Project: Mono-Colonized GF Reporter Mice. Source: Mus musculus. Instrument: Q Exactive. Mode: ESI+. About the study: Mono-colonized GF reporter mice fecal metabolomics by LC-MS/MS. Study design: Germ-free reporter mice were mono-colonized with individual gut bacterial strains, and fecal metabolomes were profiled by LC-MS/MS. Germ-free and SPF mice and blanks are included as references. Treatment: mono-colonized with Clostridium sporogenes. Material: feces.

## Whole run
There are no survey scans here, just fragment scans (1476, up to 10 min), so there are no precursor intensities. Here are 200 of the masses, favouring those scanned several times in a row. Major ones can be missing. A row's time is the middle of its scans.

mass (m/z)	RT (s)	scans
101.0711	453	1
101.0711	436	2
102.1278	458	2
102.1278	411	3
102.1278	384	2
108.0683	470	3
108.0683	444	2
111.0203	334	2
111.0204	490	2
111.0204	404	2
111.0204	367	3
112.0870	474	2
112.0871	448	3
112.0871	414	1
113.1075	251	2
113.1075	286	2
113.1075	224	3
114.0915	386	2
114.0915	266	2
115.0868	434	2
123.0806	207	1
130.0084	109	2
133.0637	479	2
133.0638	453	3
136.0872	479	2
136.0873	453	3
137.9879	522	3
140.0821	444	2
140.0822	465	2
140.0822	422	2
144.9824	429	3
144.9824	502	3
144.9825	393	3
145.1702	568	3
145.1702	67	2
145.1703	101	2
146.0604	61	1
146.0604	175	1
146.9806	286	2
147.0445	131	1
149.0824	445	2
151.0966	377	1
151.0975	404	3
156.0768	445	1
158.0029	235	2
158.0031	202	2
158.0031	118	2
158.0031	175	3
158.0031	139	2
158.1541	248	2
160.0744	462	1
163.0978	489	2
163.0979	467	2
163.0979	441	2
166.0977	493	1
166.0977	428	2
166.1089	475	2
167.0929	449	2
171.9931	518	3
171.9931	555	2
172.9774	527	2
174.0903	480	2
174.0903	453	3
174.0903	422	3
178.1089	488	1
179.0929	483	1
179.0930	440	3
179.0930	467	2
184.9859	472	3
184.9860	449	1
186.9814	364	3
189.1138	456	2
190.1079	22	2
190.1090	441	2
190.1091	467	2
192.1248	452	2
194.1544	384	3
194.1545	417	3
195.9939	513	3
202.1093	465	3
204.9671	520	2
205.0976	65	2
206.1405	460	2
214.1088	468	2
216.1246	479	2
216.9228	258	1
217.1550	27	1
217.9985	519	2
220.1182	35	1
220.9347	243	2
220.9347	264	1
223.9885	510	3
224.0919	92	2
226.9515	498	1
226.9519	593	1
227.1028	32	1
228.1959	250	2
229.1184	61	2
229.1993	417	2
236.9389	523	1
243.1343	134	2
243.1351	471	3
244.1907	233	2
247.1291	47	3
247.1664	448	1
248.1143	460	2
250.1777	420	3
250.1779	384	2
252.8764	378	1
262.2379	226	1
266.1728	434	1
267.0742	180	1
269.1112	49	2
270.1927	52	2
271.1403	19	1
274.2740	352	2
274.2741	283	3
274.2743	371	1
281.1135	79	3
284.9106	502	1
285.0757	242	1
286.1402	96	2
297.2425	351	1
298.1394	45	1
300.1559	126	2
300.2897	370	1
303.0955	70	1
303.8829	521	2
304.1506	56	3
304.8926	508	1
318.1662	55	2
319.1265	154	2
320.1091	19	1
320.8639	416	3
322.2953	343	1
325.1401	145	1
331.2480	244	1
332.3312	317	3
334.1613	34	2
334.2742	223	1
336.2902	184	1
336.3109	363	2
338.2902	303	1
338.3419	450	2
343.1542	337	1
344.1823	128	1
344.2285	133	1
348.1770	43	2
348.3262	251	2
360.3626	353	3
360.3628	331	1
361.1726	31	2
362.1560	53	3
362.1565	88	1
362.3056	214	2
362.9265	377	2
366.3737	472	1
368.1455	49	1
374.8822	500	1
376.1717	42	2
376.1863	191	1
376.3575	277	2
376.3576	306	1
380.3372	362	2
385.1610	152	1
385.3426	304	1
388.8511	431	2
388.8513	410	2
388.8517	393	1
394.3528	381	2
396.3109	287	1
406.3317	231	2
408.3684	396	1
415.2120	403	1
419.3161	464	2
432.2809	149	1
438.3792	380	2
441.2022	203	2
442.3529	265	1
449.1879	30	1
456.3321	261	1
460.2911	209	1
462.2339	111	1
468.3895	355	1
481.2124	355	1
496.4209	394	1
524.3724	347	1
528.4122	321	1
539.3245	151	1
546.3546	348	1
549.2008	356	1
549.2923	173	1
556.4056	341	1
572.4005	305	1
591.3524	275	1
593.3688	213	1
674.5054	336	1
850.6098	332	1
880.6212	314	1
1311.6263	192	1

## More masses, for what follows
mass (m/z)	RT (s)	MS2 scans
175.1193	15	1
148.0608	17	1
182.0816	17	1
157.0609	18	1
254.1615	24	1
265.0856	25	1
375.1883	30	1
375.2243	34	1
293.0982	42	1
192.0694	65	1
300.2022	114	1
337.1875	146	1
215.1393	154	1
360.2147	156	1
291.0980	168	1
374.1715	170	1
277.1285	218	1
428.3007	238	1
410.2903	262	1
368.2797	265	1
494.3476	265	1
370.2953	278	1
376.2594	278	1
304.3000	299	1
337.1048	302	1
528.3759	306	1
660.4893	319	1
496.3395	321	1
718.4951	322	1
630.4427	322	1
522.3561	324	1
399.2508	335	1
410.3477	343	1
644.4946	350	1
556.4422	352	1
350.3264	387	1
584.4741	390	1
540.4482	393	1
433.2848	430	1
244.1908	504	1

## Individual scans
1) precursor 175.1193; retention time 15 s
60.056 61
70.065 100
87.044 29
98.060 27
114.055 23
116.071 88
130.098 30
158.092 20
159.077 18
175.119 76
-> [M+H]+ of C6H14N4O2. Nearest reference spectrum Arginine, N=C(N)NCCCC(N)C(=O)O; the fit is partial, so an isomer is as likely.
Peak assignments: 70.065: C4H8N+ (C2H7N3O2 lost) | 98.060: C5H8NO+ (CH7N3O lost) | 116.071: C5H10NO2+ (CH5N3 lost) | 130.098: C5H12N3O+ (CH3NO lost) | 158.092: C6H12N3O2+ (NH3 lost) | 175.119: precursor

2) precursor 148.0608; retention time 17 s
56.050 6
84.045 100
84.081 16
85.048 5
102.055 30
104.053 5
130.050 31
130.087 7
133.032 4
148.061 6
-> Neutral formula C5H9NO4 ([M+H]+); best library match glutamic acid, SMILES C(CC(=O)O)C(N)C(=O)O.
Peak assignments: 56.050: C3H6N+ (C2H4O4 lost) | 84.045: C4H6NO+ (CH2O2 + H2O lost) | 102.055: C4H8NO2+ (CH2O2 lost) | 130.050: C5H8NO3+ (H2O lost) | 148.061: precursor

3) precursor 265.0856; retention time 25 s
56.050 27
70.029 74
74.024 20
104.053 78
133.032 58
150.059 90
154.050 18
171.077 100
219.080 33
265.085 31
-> Likely CSCCC(NC(=O)CC(N)C(=O)O)C(=O)O (C9H16N2O5S, [M+H]+).
Peak assignments: 56.050: C3H6N+ | 70.029: C3H4NO+ (C6H13NO4S lost) | 74.024: C2H4NO2+ (C7H13NO3S lost) | 104.053: C4H10NS+ (C5H7NO5 lost) | 133.032: C5H9O2S+ (piece *C(CCSC)C(=O)O) | 150.059: C5H12NO2S+ (piece *NC(CCSC)C(=O)O) | 154.050: C7H8NO3+ | 171.077: C7H11N2O3+ (C2H6O2S lost) | 219.080: C8H15N2O3S+ (CH2O2 lost) | 265.085: precursor
Possible structures for C9H16N2O5S [M+H]+ (probability): CSCCC(NC(=O)CC(N)C(=O)O)C(=O)O: 79% | other: 21%

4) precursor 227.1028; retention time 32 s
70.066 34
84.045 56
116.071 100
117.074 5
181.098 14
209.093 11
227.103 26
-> [M+H]+, C10H14N2O4, O=C1CCC(C(=O)N2CCCC2C(=O)O)N1, PyroGlu-Pro [level 2] Regioisomers cannot be ruled out by MS2.
Peak assignments: 70.066: C4H8N+ pyrrolinium (proline/pyrrolidine immonium) | 84.045: C4H6NO+ (piece *C1CCC(=O)N1) | 116.071: C5H10NO2+ (C5H5NO2 lost) | 181.098: C9H13N2O2+ (CH2O2 lost) | 209.093: C10H13N2O3+ (H2O lost) | 227.103: precursor

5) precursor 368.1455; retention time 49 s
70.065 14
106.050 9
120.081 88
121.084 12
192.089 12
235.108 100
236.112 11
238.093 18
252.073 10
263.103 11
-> Tentatively Asp-Phe-Ser, NC(CC(=O)O)C(=O)NC(Cc1ccccc1)C(=O)NC(CO)C(=O)O or a related isomer (C16H21N3O7, [M+H]+).
Peak assignments: 70.065: C4H8N+ | 106.050: C3H8NO3+ | 120.081: C8H10N+ | 192.089: C10H12N2O2+• | 235.108: C12H15N2O3+ (C4H7NO4 lost) | 238.093: C8H16NO7+ (C8H6N2 lost) | 263.103: C13H15N2O4+ (C3H7NO3 lost)
Possible structures for C16H21N3O7 [M+H]+ (probability): Asp-Phe-Ser, NC(CC(=O)O)C(=O)NC(Cc1ccccc1)C(=O)NC(CO)C(=O)O: 43% | Phe-Asp-Ser, NC(Cc1ccccc1)C(=O)NC(CC(=O)O)C(=O)NC(CO)C(=O)O: 5% | other: 52%

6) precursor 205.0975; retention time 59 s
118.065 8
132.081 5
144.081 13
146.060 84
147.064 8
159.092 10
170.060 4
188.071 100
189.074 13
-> [M+H]+ of Tryptophan (C11H12N2O2); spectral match. NC(Cc1c[nH]c2ccccc12)C(=O)O Ambiguous: O=C(O)CNCc1c[nH]c2ccccc12 fits too.
Peak assignments: 118.065: C8H8N+ (C3H5NO2 lost) | 132.081: C9H10N+ (C2H3NO2 lost) | 144.081: C10H10N+ (CH3NO2 lost) | 146.060: C9H8NO+ (C2H5NO lost) | 159.092: C10H11N2+ (CH2O2 lost) | 170.060: C11H8NO+ (H2O + NH3 lost) | 188.071: C11H10NO2+ (NH3 lost)

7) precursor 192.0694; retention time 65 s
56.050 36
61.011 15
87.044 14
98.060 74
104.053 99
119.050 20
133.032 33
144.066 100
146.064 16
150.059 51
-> Level 3: C7H13NO3S | [M+H]+ | N-acetyl-dl-methionine or isomer | CSCCC(N=C(C)O)C(=O)O The spectrum does not separate it from CCCC(=O)NC(CS)C(=O)O.
Peak assignments: 56.050: C3H6N+ (C4H8O3S lost) | 61.011: C2H5S+ (C5H9NO3 lost) | 98.060: C5H8NO+ (C2H6O2S lost) | 104.053: C4H10NS+ (C3H4O3 lost) | 133.032: C5H9O2S+ (C2H5NO lost) | 144.066: C6H10NO3+ (CH4S lost) | 146.064: C6H12NOS+ (CH2O2 lost) | 150.059: C5H12NO2S+ (C2H2O lost)

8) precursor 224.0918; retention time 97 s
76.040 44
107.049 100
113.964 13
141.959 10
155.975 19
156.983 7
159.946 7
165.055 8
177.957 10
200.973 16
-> Likely 2-[3-(4-hydroxyphenyl)propanoylamino]acetic acid, O=C(O)CNC(=O)CCc1ccc(O)cc1 (C11H13NO4, [M+H]+).
Peak assignments: 76.040: C2H6NO2+ (C9H8O2 lost) | 107.049: C7H7O+ hydroxybenzyl | 165.055: C9H9O3+ (C2H5NO lost)
Possible structures for C11H13NO4 [M+H]+ (probability): 2-[3-(4-hydroxyphenyl)propanoylamino]acetic acid, O=C(O)CNC(=O)CCc1ccc(O)cc1: 74% | other: 26%

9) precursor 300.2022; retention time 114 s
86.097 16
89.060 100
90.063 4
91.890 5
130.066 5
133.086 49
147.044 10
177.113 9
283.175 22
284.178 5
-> Hexaethylene glycol, OCCOCCOCCOCCOCCOCCO; C12H26O7, [M+NH4]+. No standard was run.
Peak assignments: 89.060: C4H9O2+ (piece *CCOCCO) | 133.086: C6H13O3+ (piece *CCOCCOCCO) | 283.175: C12H27O7+ (NH3 lost)
Possible structures for C12H26O7 [M+NH4]+ (probability): Hexaethylene glycol, OCCOCCOCCOCCOCCOCCO: 95% | other: 5%

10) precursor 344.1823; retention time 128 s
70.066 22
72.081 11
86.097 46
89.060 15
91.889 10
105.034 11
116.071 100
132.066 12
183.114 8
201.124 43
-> Tentatively Asp-Ile-Pro, CCC(C)C(NC(=O)C(N)CC(=O)O)C(=O)N1CCCC1C(=O)O or a related isomer (C15H25N3O6, [M+H]+).
Peak assignments: 70.066: C4H8N+ | 72.081: C4H10N+ | 86.097: C5H12N+ | 89.060: C4H9O2+ | 105.034: C7H5O+ | 116.071: C5H10NO2+ | 132.066: C5H10NO3+ | 183.114: C9H15N2O2+ (C6H11NO4 lost) | 201.124: C9H17N2O3+ (C6H9NO3 lost)

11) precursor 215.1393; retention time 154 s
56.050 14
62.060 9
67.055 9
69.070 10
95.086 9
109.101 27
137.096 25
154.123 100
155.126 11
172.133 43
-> Likely Dethiobiotin, CC1NC(=O)NC1CCCCCC(=O)O (C10H18N2O3, [M+H]+).
Peak assignments: 56.050: C3H6N+ (C7H13NO3 lost) | 62.060: C2H8NO+ (C8H11NO2 lost) | 67.055: C5H7+ (C5H12N2O3 lost) | 69.070: C5H9+ (C5H10N2O3 lost) | 95.086: C7H11+ (C3H8N2O3 lost) | 109.101: C8H13+ (C2H6N2O3 lost) | 137.096: C9H13O+ (CH6N2O2 lost) | 154.123: C9H16NO+ (CH3NO2 lost) | 172.133: C9H18NO2+ (HNCO lost)
Possible structures for C10H18N2O3 [M+H]+ (probability): Dethiobiotin, CC1NC(=O)NC1CCCCCC(=O)O: 76% | other: 24%

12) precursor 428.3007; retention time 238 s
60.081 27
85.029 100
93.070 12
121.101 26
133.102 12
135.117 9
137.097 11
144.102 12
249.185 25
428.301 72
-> Lipid: CAR 16:2;O2 (C23H41NO6, [M+H]+).
Peak assignments: 60.081: C3H10N+ | 85.029: C4H5O2+ | 93.070: C7H9+ | 121.101: C9H13+ | 133.102: C10H13+ | 135.117: C10H15+ | 137.097: C9H13O+ | 144.102: C7H14NO2+ | 249.185: C16H25O2+ (C7H17NO4 lost) | 428.301: precursor

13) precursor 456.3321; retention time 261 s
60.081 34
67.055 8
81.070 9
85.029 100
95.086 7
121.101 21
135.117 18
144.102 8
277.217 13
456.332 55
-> Lipid: CAR 18:2;O2 (C25H45NO6, [M+H]+).
Peak assignments: 60.081: C3H10N+ | 67.055: C5H7+ | 81.070: C6H9+ | 85.029: C4H5O2+ | 95.086: C7H11+ | 121.101: C9H13+ | 135.117: C10H15+ | 144.102: C7H14NO2+ | 277.217: C18H29O2+ (C7H17NO4 lost) | 456.332: precursor

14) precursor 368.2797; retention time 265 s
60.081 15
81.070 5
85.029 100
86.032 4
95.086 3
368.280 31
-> [M+H]+ of CAR 14:2, C21H37NO4 (rule-based lipid annotation). Double-bond position and branching are not determined.
Peak assignments: 60.081: C3H10N+ | 81.070: C6H9+ | 85.029: C4H5O2+ | 368.280: precursor

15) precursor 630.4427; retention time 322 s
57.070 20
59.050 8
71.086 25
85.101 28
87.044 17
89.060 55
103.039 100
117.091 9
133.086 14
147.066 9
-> Tentatively CCCCCCCCCCOCCOCCOCCOCCOCCOCCOCCOCCOCCOCC(=O)O or a related isomer (C30H60O12, [M+NH4]+). Class: Carboxylic acids and derivatives.
Peak assignments: 57.070: C4H9+ | 59.050: C3H7O+ | 71.086: C5H11+ | 85.101: C6H13+ | 87.044: C4H7O2+ | 89.060: C4H9O2+ | 103.039: C4H7O3+ | 117.091: C6H13O2+ | 133.086: C6H13O3+ | 147.066: C6H11O4+

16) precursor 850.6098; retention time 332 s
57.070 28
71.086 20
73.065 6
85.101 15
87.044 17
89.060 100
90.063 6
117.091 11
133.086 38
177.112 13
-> Tentatively CCCCCCCCCCCOCCOCCOCCOCCOCCOCCOCCOCCOCCOCCOCCOCCOCCOCCOCCO or a related isomer (C41H84O16, [M+NH4]+).
Peak assignments: 57.070: C4H9+ | 71.086: C5H11+ | 73.065: C4H9O+ | 85.101: C6H13+ | 87.044: C4H7O2+ | 89.060: C4H9O2+ | 117.091: C6H13O2+ | 133.086: C6H13O3+ | 177.112: C8H17O4+
Possible structures for C41H84O16 [M+NH4]+ (probability): CCCCCCCCCCCOCCOCCOCCOCCOCCOCCOCCOCCOCCOCCOCCOCCOCCOCCOCCO: 40% | other: 60%

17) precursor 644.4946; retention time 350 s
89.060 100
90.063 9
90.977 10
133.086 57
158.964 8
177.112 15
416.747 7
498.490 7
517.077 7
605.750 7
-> Tentatively CCCCCCCCCCCCOCCOCCOCCOCCOCCOCCOCCOCCOCCOCCO or a related isomer (C32H66O11, [M+NH4]+).
Peak assignments: 89.060: C4H9O2+ | 133.086: C6H13O3+ | 177.112: C8H17O4+ | 498.490: C31H64NO3+

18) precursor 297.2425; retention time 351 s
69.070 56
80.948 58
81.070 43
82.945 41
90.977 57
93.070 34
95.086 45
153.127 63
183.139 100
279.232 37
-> A weak lead: FA 18:2;O, C18H32O3, [M+H]+.
Peak assignments: 69.070: C5H9+ | 81.070: C6H9+ | 93.070: C7H9+ | 95.086: C7H11+ | 153.127: C10H17O+ (C8H16O2 lost) | 183.139: C11H19O2+ (C7H14O lost) | 279.232: C18H31O2+ (H2O lost)

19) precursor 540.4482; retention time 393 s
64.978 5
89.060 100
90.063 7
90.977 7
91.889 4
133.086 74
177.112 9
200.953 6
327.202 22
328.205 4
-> Tentatively CCCCCCCCCCCCCCOCCOCCOCCOCCOCCOCCOCCO or a related isomer (C28H58O8, [M+NH4]+).
Peak assignments: 327.202: C14H31O8+

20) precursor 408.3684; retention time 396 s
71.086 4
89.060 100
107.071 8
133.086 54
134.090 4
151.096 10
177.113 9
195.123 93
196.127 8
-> Tentatively 2-[2-[2-(2-tetradecoxyethoxy)ethoxy]ethoxy]ethanol, CCCCCCCCCCCCCCOCCOCCOCCOCCO or a related isomer (C22H46O5, [M+NH4]+).
Peak assignments: 71.086: C5H11+ | 107.071: C4H11O3+ | 151.096: C6H15O4+ | 195.123: C8H19O5+

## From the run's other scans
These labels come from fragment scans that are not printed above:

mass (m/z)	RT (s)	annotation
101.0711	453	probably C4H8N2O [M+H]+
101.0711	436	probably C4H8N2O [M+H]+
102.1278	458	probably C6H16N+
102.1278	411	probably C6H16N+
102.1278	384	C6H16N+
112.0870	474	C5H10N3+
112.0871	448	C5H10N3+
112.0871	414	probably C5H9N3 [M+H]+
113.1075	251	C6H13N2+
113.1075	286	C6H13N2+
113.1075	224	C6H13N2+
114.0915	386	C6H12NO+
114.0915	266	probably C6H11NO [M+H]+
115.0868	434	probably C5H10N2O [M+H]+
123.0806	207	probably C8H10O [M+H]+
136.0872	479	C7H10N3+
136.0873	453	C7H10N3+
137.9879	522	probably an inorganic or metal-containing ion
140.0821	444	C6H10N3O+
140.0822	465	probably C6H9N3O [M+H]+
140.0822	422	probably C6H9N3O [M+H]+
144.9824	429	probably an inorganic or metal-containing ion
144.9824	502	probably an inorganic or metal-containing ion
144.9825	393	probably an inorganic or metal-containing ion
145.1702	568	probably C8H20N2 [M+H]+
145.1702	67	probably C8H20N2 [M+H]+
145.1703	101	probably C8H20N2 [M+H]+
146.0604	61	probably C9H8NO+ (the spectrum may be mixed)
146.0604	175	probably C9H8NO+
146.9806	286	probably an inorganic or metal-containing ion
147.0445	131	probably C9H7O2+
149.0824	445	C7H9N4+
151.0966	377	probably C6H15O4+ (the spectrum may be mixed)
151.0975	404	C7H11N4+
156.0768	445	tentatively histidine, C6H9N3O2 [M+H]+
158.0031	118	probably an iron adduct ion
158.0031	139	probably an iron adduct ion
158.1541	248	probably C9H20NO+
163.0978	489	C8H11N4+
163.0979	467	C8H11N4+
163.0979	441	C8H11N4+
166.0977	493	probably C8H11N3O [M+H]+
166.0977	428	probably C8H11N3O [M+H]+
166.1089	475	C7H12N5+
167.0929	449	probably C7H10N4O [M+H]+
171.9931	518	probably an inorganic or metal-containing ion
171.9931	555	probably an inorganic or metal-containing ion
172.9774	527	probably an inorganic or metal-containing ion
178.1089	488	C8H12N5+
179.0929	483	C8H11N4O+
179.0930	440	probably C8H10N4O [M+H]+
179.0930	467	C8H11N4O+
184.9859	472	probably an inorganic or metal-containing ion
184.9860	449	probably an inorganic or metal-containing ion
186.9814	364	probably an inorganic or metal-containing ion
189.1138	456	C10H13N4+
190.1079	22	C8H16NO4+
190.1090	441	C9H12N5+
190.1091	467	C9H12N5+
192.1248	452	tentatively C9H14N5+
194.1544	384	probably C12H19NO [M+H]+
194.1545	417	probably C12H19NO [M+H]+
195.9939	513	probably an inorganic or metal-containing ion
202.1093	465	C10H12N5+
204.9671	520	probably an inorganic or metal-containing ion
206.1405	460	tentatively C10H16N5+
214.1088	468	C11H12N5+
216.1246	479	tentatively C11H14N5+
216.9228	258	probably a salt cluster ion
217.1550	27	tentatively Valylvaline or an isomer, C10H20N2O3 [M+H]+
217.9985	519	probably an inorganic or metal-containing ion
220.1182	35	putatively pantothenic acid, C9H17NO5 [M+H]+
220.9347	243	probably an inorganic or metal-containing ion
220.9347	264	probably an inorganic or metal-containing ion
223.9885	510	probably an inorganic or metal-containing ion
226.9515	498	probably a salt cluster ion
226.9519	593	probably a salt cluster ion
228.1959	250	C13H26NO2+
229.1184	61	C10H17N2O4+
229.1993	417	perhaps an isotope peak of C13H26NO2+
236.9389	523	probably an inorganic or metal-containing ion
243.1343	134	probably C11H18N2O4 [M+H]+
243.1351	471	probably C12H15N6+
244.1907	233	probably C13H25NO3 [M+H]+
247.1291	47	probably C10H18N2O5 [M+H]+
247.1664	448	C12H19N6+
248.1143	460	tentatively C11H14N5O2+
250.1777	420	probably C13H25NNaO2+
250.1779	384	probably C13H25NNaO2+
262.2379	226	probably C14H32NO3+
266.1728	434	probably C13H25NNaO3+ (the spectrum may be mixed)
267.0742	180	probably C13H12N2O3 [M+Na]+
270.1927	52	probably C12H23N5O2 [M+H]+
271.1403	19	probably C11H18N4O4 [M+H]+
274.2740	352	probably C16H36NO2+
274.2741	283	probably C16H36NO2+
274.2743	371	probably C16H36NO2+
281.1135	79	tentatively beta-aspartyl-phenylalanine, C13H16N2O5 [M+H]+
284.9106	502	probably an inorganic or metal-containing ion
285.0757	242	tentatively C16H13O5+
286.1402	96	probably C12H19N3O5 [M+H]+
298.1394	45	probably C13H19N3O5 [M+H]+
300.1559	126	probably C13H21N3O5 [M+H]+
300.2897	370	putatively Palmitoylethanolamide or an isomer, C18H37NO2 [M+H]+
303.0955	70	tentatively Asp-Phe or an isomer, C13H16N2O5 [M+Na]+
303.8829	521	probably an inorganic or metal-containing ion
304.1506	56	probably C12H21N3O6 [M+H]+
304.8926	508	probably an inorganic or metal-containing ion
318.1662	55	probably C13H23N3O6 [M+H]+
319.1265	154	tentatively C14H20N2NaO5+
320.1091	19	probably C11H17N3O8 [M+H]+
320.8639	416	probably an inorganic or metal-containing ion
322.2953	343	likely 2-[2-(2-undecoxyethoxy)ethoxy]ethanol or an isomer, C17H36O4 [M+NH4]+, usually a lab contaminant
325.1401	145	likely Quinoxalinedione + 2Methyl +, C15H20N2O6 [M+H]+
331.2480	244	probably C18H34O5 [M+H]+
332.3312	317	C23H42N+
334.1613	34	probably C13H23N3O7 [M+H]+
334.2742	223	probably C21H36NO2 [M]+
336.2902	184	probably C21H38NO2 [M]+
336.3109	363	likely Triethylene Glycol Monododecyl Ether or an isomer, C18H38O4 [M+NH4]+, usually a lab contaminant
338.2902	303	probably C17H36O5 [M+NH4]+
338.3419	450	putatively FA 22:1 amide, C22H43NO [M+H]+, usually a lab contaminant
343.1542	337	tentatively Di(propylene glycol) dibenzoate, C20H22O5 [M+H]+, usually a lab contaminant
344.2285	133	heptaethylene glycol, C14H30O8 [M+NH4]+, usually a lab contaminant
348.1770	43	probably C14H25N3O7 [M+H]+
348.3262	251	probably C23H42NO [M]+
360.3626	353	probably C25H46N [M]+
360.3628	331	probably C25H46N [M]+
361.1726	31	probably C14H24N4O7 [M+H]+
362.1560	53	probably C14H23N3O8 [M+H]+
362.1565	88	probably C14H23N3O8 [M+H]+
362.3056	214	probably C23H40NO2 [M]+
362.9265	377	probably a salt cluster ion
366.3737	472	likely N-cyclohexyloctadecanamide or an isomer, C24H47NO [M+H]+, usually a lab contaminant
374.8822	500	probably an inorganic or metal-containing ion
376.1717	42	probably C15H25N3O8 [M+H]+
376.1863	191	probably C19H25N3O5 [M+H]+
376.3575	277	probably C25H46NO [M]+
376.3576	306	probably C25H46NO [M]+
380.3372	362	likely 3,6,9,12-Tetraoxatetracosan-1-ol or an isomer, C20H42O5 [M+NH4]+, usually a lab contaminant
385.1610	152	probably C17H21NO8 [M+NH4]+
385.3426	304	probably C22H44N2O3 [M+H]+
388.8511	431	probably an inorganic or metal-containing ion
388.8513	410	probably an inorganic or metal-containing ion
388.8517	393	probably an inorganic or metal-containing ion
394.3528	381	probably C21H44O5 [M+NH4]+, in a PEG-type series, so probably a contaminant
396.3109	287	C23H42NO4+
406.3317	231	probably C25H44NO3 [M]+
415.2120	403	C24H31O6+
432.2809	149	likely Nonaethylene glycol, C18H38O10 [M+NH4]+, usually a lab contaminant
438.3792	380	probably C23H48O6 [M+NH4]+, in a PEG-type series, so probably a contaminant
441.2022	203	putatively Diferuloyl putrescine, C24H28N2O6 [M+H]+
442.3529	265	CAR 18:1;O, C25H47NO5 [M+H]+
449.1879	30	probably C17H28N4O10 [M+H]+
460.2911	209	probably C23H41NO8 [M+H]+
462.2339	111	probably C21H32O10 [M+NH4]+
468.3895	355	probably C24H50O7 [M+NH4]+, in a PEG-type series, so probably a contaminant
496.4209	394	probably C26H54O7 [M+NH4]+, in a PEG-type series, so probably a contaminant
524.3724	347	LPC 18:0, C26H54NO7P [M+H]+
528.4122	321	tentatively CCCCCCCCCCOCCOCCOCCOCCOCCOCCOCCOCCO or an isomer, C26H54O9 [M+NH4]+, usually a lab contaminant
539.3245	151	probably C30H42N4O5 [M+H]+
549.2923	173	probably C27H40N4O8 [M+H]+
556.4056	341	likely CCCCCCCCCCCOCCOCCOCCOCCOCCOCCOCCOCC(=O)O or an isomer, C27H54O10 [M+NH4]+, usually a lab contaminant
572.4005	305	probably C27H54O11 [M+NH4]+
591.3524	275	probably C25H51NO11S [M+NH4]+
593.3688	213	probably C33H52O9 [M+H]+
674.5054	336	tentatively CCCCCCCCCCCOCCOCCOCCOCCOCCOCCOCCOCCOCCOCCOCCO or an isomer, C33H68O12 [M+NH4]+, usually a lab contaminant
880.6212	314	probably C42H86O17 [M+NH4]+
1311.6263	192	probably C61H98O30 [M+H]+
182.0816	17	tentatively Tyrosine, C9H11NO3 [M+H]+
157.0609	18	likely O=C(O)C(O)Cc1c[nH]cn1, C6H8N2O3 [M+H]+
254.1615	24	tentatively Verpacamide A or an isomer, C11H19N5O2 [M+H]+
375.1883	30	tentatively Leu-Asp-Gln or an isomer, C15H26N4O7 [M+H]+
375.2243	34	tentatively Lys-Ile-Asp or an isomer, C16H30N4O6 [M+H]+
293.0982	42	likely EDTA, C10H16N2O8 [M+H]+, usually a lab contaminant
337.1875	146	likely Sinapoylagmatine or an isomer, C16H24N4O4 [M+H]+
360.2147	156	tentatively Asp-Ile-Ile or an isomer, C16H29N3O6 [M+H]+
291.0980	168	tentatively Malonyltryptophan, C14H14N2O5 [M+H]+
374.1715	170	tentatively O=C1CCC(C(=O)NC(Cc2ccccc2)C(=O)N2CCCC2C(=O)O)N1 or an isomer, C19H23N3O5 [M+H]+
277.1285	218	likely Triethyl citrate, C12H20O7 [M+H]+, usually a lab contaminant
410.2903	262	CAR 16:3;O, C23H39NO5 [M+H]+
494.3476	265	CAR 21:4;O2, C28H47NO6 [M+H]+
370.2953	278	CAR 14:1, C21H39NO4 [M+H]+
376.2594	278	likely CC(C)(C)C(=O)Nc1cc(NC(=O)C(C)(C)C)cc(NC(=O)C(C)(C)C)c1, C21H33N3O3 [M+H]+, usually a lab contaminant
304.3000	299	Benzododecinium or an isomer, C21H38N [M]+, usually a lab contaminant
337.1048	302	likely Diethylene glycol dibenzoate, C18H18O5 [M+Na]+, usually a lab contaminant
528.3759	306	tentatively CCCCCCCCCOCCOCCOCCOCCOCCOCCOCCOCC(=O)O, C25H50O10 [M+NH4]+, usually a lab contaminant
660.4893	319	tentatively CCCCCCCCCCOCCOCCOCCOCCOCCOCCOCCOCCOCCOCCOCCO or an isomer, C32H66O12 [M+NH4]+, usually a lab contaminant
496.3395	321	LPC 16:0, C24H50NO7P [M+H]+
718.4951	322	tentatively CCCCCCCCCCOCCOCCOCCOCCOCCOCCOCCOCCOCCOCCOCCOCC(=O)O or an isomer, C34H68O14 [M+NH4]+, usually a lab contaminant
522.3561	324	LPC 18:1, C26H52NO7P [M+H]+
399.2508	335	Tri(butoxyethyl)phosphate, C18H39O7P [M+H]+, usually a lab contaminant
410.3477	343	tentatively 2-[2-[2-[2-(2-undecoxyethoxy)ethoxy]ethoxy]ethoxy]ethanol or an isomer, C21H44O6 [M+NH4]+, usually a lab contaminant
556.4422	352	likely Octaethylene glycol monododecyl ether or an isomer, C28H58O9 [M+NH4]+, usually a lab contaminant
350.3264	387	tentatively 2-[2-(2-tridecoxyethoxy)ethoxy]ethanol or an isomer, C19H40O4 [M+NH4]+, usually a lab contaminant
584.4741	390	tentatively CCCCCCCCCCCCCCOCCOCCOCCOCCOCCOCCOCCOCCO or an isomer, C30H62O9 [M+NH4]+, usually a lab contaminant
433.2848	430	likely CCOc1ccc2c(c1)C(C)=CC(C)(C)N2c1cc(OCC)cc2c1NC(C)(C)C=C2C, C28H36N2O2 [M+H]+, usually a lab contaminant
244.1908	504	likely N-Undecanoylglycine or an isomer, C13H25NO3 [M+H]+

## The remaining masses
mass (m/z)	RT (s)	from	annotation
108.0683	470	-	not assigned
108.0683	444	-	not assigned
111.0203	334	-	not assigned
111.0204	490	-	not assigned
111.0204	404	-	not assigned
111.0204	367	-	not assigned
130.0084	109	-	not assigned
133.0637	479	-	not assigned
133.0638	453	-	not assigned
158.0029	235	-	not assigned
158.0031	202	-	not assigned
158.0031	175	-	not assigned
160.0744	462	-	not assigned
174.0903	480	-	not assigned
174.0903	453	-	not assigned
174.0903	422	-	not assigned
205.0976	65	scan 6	putatively Tryptophan or an isomer, C11H12N2O2 [M+H]+
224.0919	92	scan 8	likely 2-[3-(4-hydroxyphenyl)propanoylamino]acetic acid, C11H13NO4 [M+H]+
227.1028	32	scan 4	putatively PyroGlu-Pro, C10H14N2O4 [M+H]+
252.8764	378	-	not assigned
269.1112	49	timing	probably [M+Na]+ of the molecule that gives 247.1291 (C10H18N2O5)
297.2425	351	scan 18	tentatively FA 18:2;O, C18H32O3 [M+H]+
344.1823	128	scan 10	tentatively Asp-Ile-Pro or an isomer, C15H25N3O6 [M+H]+
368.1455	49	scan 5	tentatively Asp-Phe-Ser or an isomer, C16H21N3O7 [M+H]+
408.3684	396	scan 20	tentatively 2-[2-[2-(2-tetradecoxyethoxy)ethoxy]ethoxy]ethanol or an isomer, C22H46O5 [M+NH4]+, usually a lab contaminant
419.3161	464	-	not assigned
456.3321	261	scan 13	CAR 18:2;O2, C25H45NO6 [M+H]+
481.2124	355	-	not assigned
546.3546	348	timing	probably [M+Na]+ of the molecule that gives 524.3724 (LPC 18:0)
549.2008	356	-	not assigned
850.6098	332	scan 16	tentatively CCCCCCCCCCCOCCOCCOCCOCCOCCOCCOCCOCCOCCOCCOCCOCCOCCOCCOCCO or an isomer, C41H84O16 [M+NH4]+, usually a lab contaminant
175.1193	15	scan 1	tentatively Arginine or an isomer, C6H14N4O2 [M+H]+
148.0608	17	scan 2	putatively glutamic acid, C5H9NO4 [M+H]+
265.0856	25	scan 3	likely CSCCC(NC(=O)CC(N)C(=O)O)C(=O)O, C9H16N2O5S [M+H]+
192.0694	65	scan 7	tentatively N-acetyl-dl-methionine or an isomer, C7H13NO3S [M+H]+
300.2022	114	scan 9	Hexaethylene glycol, C12H26O7 [M+NH4]+, usually a lab contaminant
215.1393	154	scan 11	likely Dethiobiotin, C10H18N2O3 [M+H]+
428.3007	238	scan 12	CAR 16:2;O2, C23H41NO6 [M+H]+
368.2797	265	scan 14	CAR 14:2, C21H37NO4 [M+H]+
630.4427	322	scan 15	tentatively CCCCCCCCCCOCCOCCOCCOCCOCCOCCOCCOCCOCCOCC(=O)O or an isomer, C30H60O12 [M+NH4]+, usually a lab contaminant
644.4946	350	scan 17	tentatively CCCCCCCCCCCCOCCOCCOCCOCCOCCOCCOCCOCCOCCOCCO or an isomer, C32H66O11 [M+NH4]+, usually a lab contaminant
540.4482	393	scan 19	tentatively CCCCCCCCCCCCCCOCCOCCOCCOCCOCCOCCOCCO or an isomer, C28H58O8 [M+NH4]+, usually a lab contaminant

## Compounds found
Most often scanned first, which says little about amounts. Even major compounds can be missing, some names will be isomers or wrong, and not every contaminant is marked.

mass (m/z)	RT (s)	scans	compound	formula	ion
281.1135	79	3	tentatively beta-aspartyl-phenylalanine	C13H16N2O5	[M+H]+
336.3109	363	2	likely Triethylene Glycol Monododecyl Ether or an isomer, usually a lab contaminant	C18H38O4	[M+NH4]+
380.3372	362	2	likely 3,6,9,12-Tetraoxatetracosan-1-ol or an isomer, usually a lab contaminant	C20H42O5	[M+NH4]+
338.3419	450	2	putatively FA 22:1 amide, usually a lab contaminant	C22H43NO	[M+H]+
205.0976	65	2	putatively Tryptophan or an isomer	C11H12N2O2	[M+H]+
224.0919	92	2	likely 2-[3-(4-hydroxyphenyl)propanoylamino]acetic acid	C11H13NO4	[M+H]+
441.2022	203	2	putatively Diferuloyl putrescine	C24H28N2O6	[M+H]+
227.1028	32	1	putatively PyroGlu-Pro	C10H14N2O4	[M+H]+
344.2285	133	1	heptaethylene glycol, usually a lab contaminant	C14H30O8	[M+NH4]+
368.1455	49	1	tentatively Asp-Phe-Ser or an isomer	C16H21N3O7	[M+H]+
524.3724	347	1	LPC 18:0	C26H54NO7P	[M+H]+
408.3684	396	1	tentatively 2-[2-[2-(2-tetradecoxyethoxy)ethoxy]ethoxy]ethanol or an isomer, usually a lab contaminant	C22H46O5	[M+NH4]+
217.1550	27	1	tentatively Valylvaline or an isomer	C10H20N2O3	[M+H]+
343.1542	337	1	tentatively Di(propylene glycol) dibenzoate, usually a lab contaminant	C20H22O5	[M+H]+
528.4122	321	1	tentatively CCCCCCCCCCOCCOCCOCCOCCOCCOCCOCCOCCO or an isomer, usually a lab contaminant	C26H54O9	[M+NH4]+
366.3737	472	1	likely N-cyclohexyloctadecanamide or an isomer, usually a lab contaminant	C24H47NO	[M+H]+
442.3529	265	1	CAR 18:1;O	C25H47NO5	[M+H]+
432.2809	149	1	likely Nonaethylene glycol, usually a lab contaminant	C18H38O10	[M+NH4]+
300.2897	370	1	putatively Palmitoylethanolamide or an isomer	C18H37NO2	[M+H]+
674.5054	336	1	tentatively CCCCCCCCCCCOCCOCCOCCOCCOCCOCCOCCOCCOCCOCCOCCO or an isomer, usually a lab contaminant	C33H68O12	[M+NH4]+
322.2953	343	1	likely 2-[2-(2-undecoxyethoxy)ethoxy]ethanol or an isomer, usually a lab contaminant	C17H36O4	[M+NH4]+
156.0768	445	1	tentatively histidine	C6H9N3O2	[M+H]+
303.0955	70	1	tentatively Asp-Phe or an isomer	C13H16N2O5	[M+Na]+
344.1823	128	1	tentatively Asp-Ile-Pro or an isomer	C15H25N3O6	[M+H]+
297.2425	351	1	tentatively FA 18:2;O	C18H32O3	[M+H]+
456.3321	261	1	CAR 18:2;O2	C25H45NO6	[M+H]+
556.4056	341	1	likely CCCCCCCCCCCOCCOCCOCCOCCOCCOCCOCCOCC(=O)O or an isomer, usually a lab contaminant	C27H54O10	[M+NH4]+
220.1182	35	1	putatively pantothenic acid	C9H17NO5	[M+H]+
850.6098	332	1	tentatively CCCCCCCCCCCOCCOCCOCCOCCOCCOCCOCCOCCOCCOCCOCCOCCOCCOCCOCCO or an isomer, usually a lab contaminant	C41H84O16	[M+NH4]+
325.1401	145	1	likely Quinoxalinedione + 2Methyl +	C15H20N2O6	[M+H]+
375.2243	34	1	tentatively Lys-Ile-Asp or an isomer	C16H30N4O6	[M+H]+
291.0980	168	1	tentatively Malonyltryptophan	C14H14N2O5	[M+H]+
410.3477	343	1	tentatively 2-[2-[2-[2-(2-undecoxyethoxy)ethoxy]ethoxy]ethoxy]ethanol or an isomer, usually a lab contaminant	C21H44O6	[M+NH4]+
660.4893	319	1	tentatively CCCCCCCCCCOCCOCCOCCOCCOCCOCCOCCOCCOCCOCCOCCO or an isomer, usually a lab contaminant	C32H66O12	[M+NH4]+
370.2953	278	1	CAR 14:1	C21H39NO4	[M+H]+
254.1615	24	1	tentatively Verpacamide A or an isomer	C11H19N5O2	[M+H]+
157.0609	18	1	likely O=C(O)C(O)Cc1c[nH]cn1	C6H8N2O3	[M+H]+
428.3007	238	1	CAR 16:2;O2	C23H41NO6	[M+H]+
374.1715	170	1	tentatively O=C1CCC(C(=O)NC(Cc2ccccc2)C(=O)N2CCCC2C(=O)O)N1 or an isomer	C19H23N3O5	[M+H]+
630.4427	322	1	tentatively CCCCCCCCCCOCCOCCOCCOCCOCCOCCOCCOCCOCCOCC(=O)O or an isomer, usually a lab contaminant	C30H60O12	[M+NH4]+
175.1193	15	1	tentatively Arginine or an isomer	C6H14N4O2	[M+H]+
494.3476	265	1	CAR 21:4;O2	C28H47NO6	[M+H]+
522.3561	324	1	LPC 18:1	C26H52NO7P	[M+H]+
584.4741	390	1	tentatively CCCCCCCCCCCCCCOCCOCCOCCOCCOCCOCCOCCOCCO or an isomer, usually a lab contaminant	C30H62O9	[M+NH4]+
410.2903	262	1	CAR 16:3;O	C23H39NO5	[M+H]+
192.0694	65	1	tentatively N-acetyl-dl-methionine or an isomer	C7H13NO3S	[M+H]+
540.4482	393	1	tentatively CCCCCCCCCCCCCCOCCOCCOCCOCCOCCOCCOCCO or an isomer, usually a lab contaminant	C28H58O8	[M+NH4]+
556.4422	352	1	likely Octaethylene glycol monododecyl ether or an isomer, usually a lab contaminant	C28H58O9	[M+NH4]+
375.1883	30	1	tentatively Leu-Asp-Gln or an isomer	C15H26N4O7	[M+H]+
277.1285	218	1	likely Triethyl citrate, usually a lab contaminant	C12H20O7	[M+H]+
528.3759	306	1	tentatively CCCCCCCCCOCCOCCOCCOCCOCCOCCOCCOCC(=O)O, usually a lab contaminant	C25H50O10	[M+NH4]+
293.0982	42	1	likely EDTA, usually a lab contaminant	C10H16N2O8	[M+H]+
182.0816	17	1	tentatively Tyrosine	C9H11NO3	[M+H]+
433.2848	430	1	likely CCOc1ccc2c(c1)C(C)=CC(C)(C)N2c1cc(OCC)cc2c1NC(C)(C)C=C2C, usually a lab contaminant	C28H36N2O2	[M+H]+
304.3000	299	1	Benzododecinium or an isomer, usually a lab contaminant	C21H38N	[M]+
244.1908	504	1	likely N-Undecanoylglycine or an isomer	C13H25NO3	[M+H]+
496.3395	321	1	LPC 16:0	C24H50NO7P	[M+H]+
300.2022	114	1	Hexaethylene glycol, usually a lab contaminant	C12H26O7	[M+NH4]+
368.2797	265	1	CAR 14:2	C21H37NO4	[M+H]+
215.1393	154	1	likely Dethiobiotin	C10H18N2O3	[M+H]+
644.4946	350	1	tentatively CCCCCCCCCCCCOCCOCCOCCOCCOCCOCCOCCOCCOCCOCCO or an isomer, usually a lab contaminant	C32H66O11	[M+NH4]+
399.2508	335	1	Tri(butoxyethyl)phosphate, usually a lab contaminant	C18H39O7P	[M+H]+
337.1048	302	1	likely Diethylene glycol dibenzoate, usually a lab contaminant	C18H18O5	[M+Na]+
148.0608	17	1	putatively glutamic acid	C5H9NO4	[M+H]+
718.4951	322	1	tentatively CCCCCCCCCCOCCOCCOCCOCCOCCOCCOCCOCCOCCOCCOCCOCC(=O)O or an isomer, usually a lab contaminant	C34H68O14	[M+NH4]+
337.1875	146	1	likely Sinapoylagmatine or an isomer	C16H24N4O4	[M+H]+
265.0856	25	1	likely CSCCC(NC(=O)CC(N)C(=O)O)C(=O)O	C9H16N2O5S	[M+H]+
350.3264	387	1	tentatively 2-[2-(2-tridecoxyethoxy)ethoxy]ethanol or an isomer, usually a lab contaminant	C19H40O4	[M+NH4]+
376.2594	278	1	likely CC(C)(C)C(=O)Nc1cc(NC(=O)C(C)(C)C)cc(NC(=O)C(C)(C)C)c1, usually a lab contaminant	C21H33N3O3	[M+H]+
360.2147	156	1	tentatively Asp-Ile-Ile or an isomer	C16H29N3O6	[M+H]+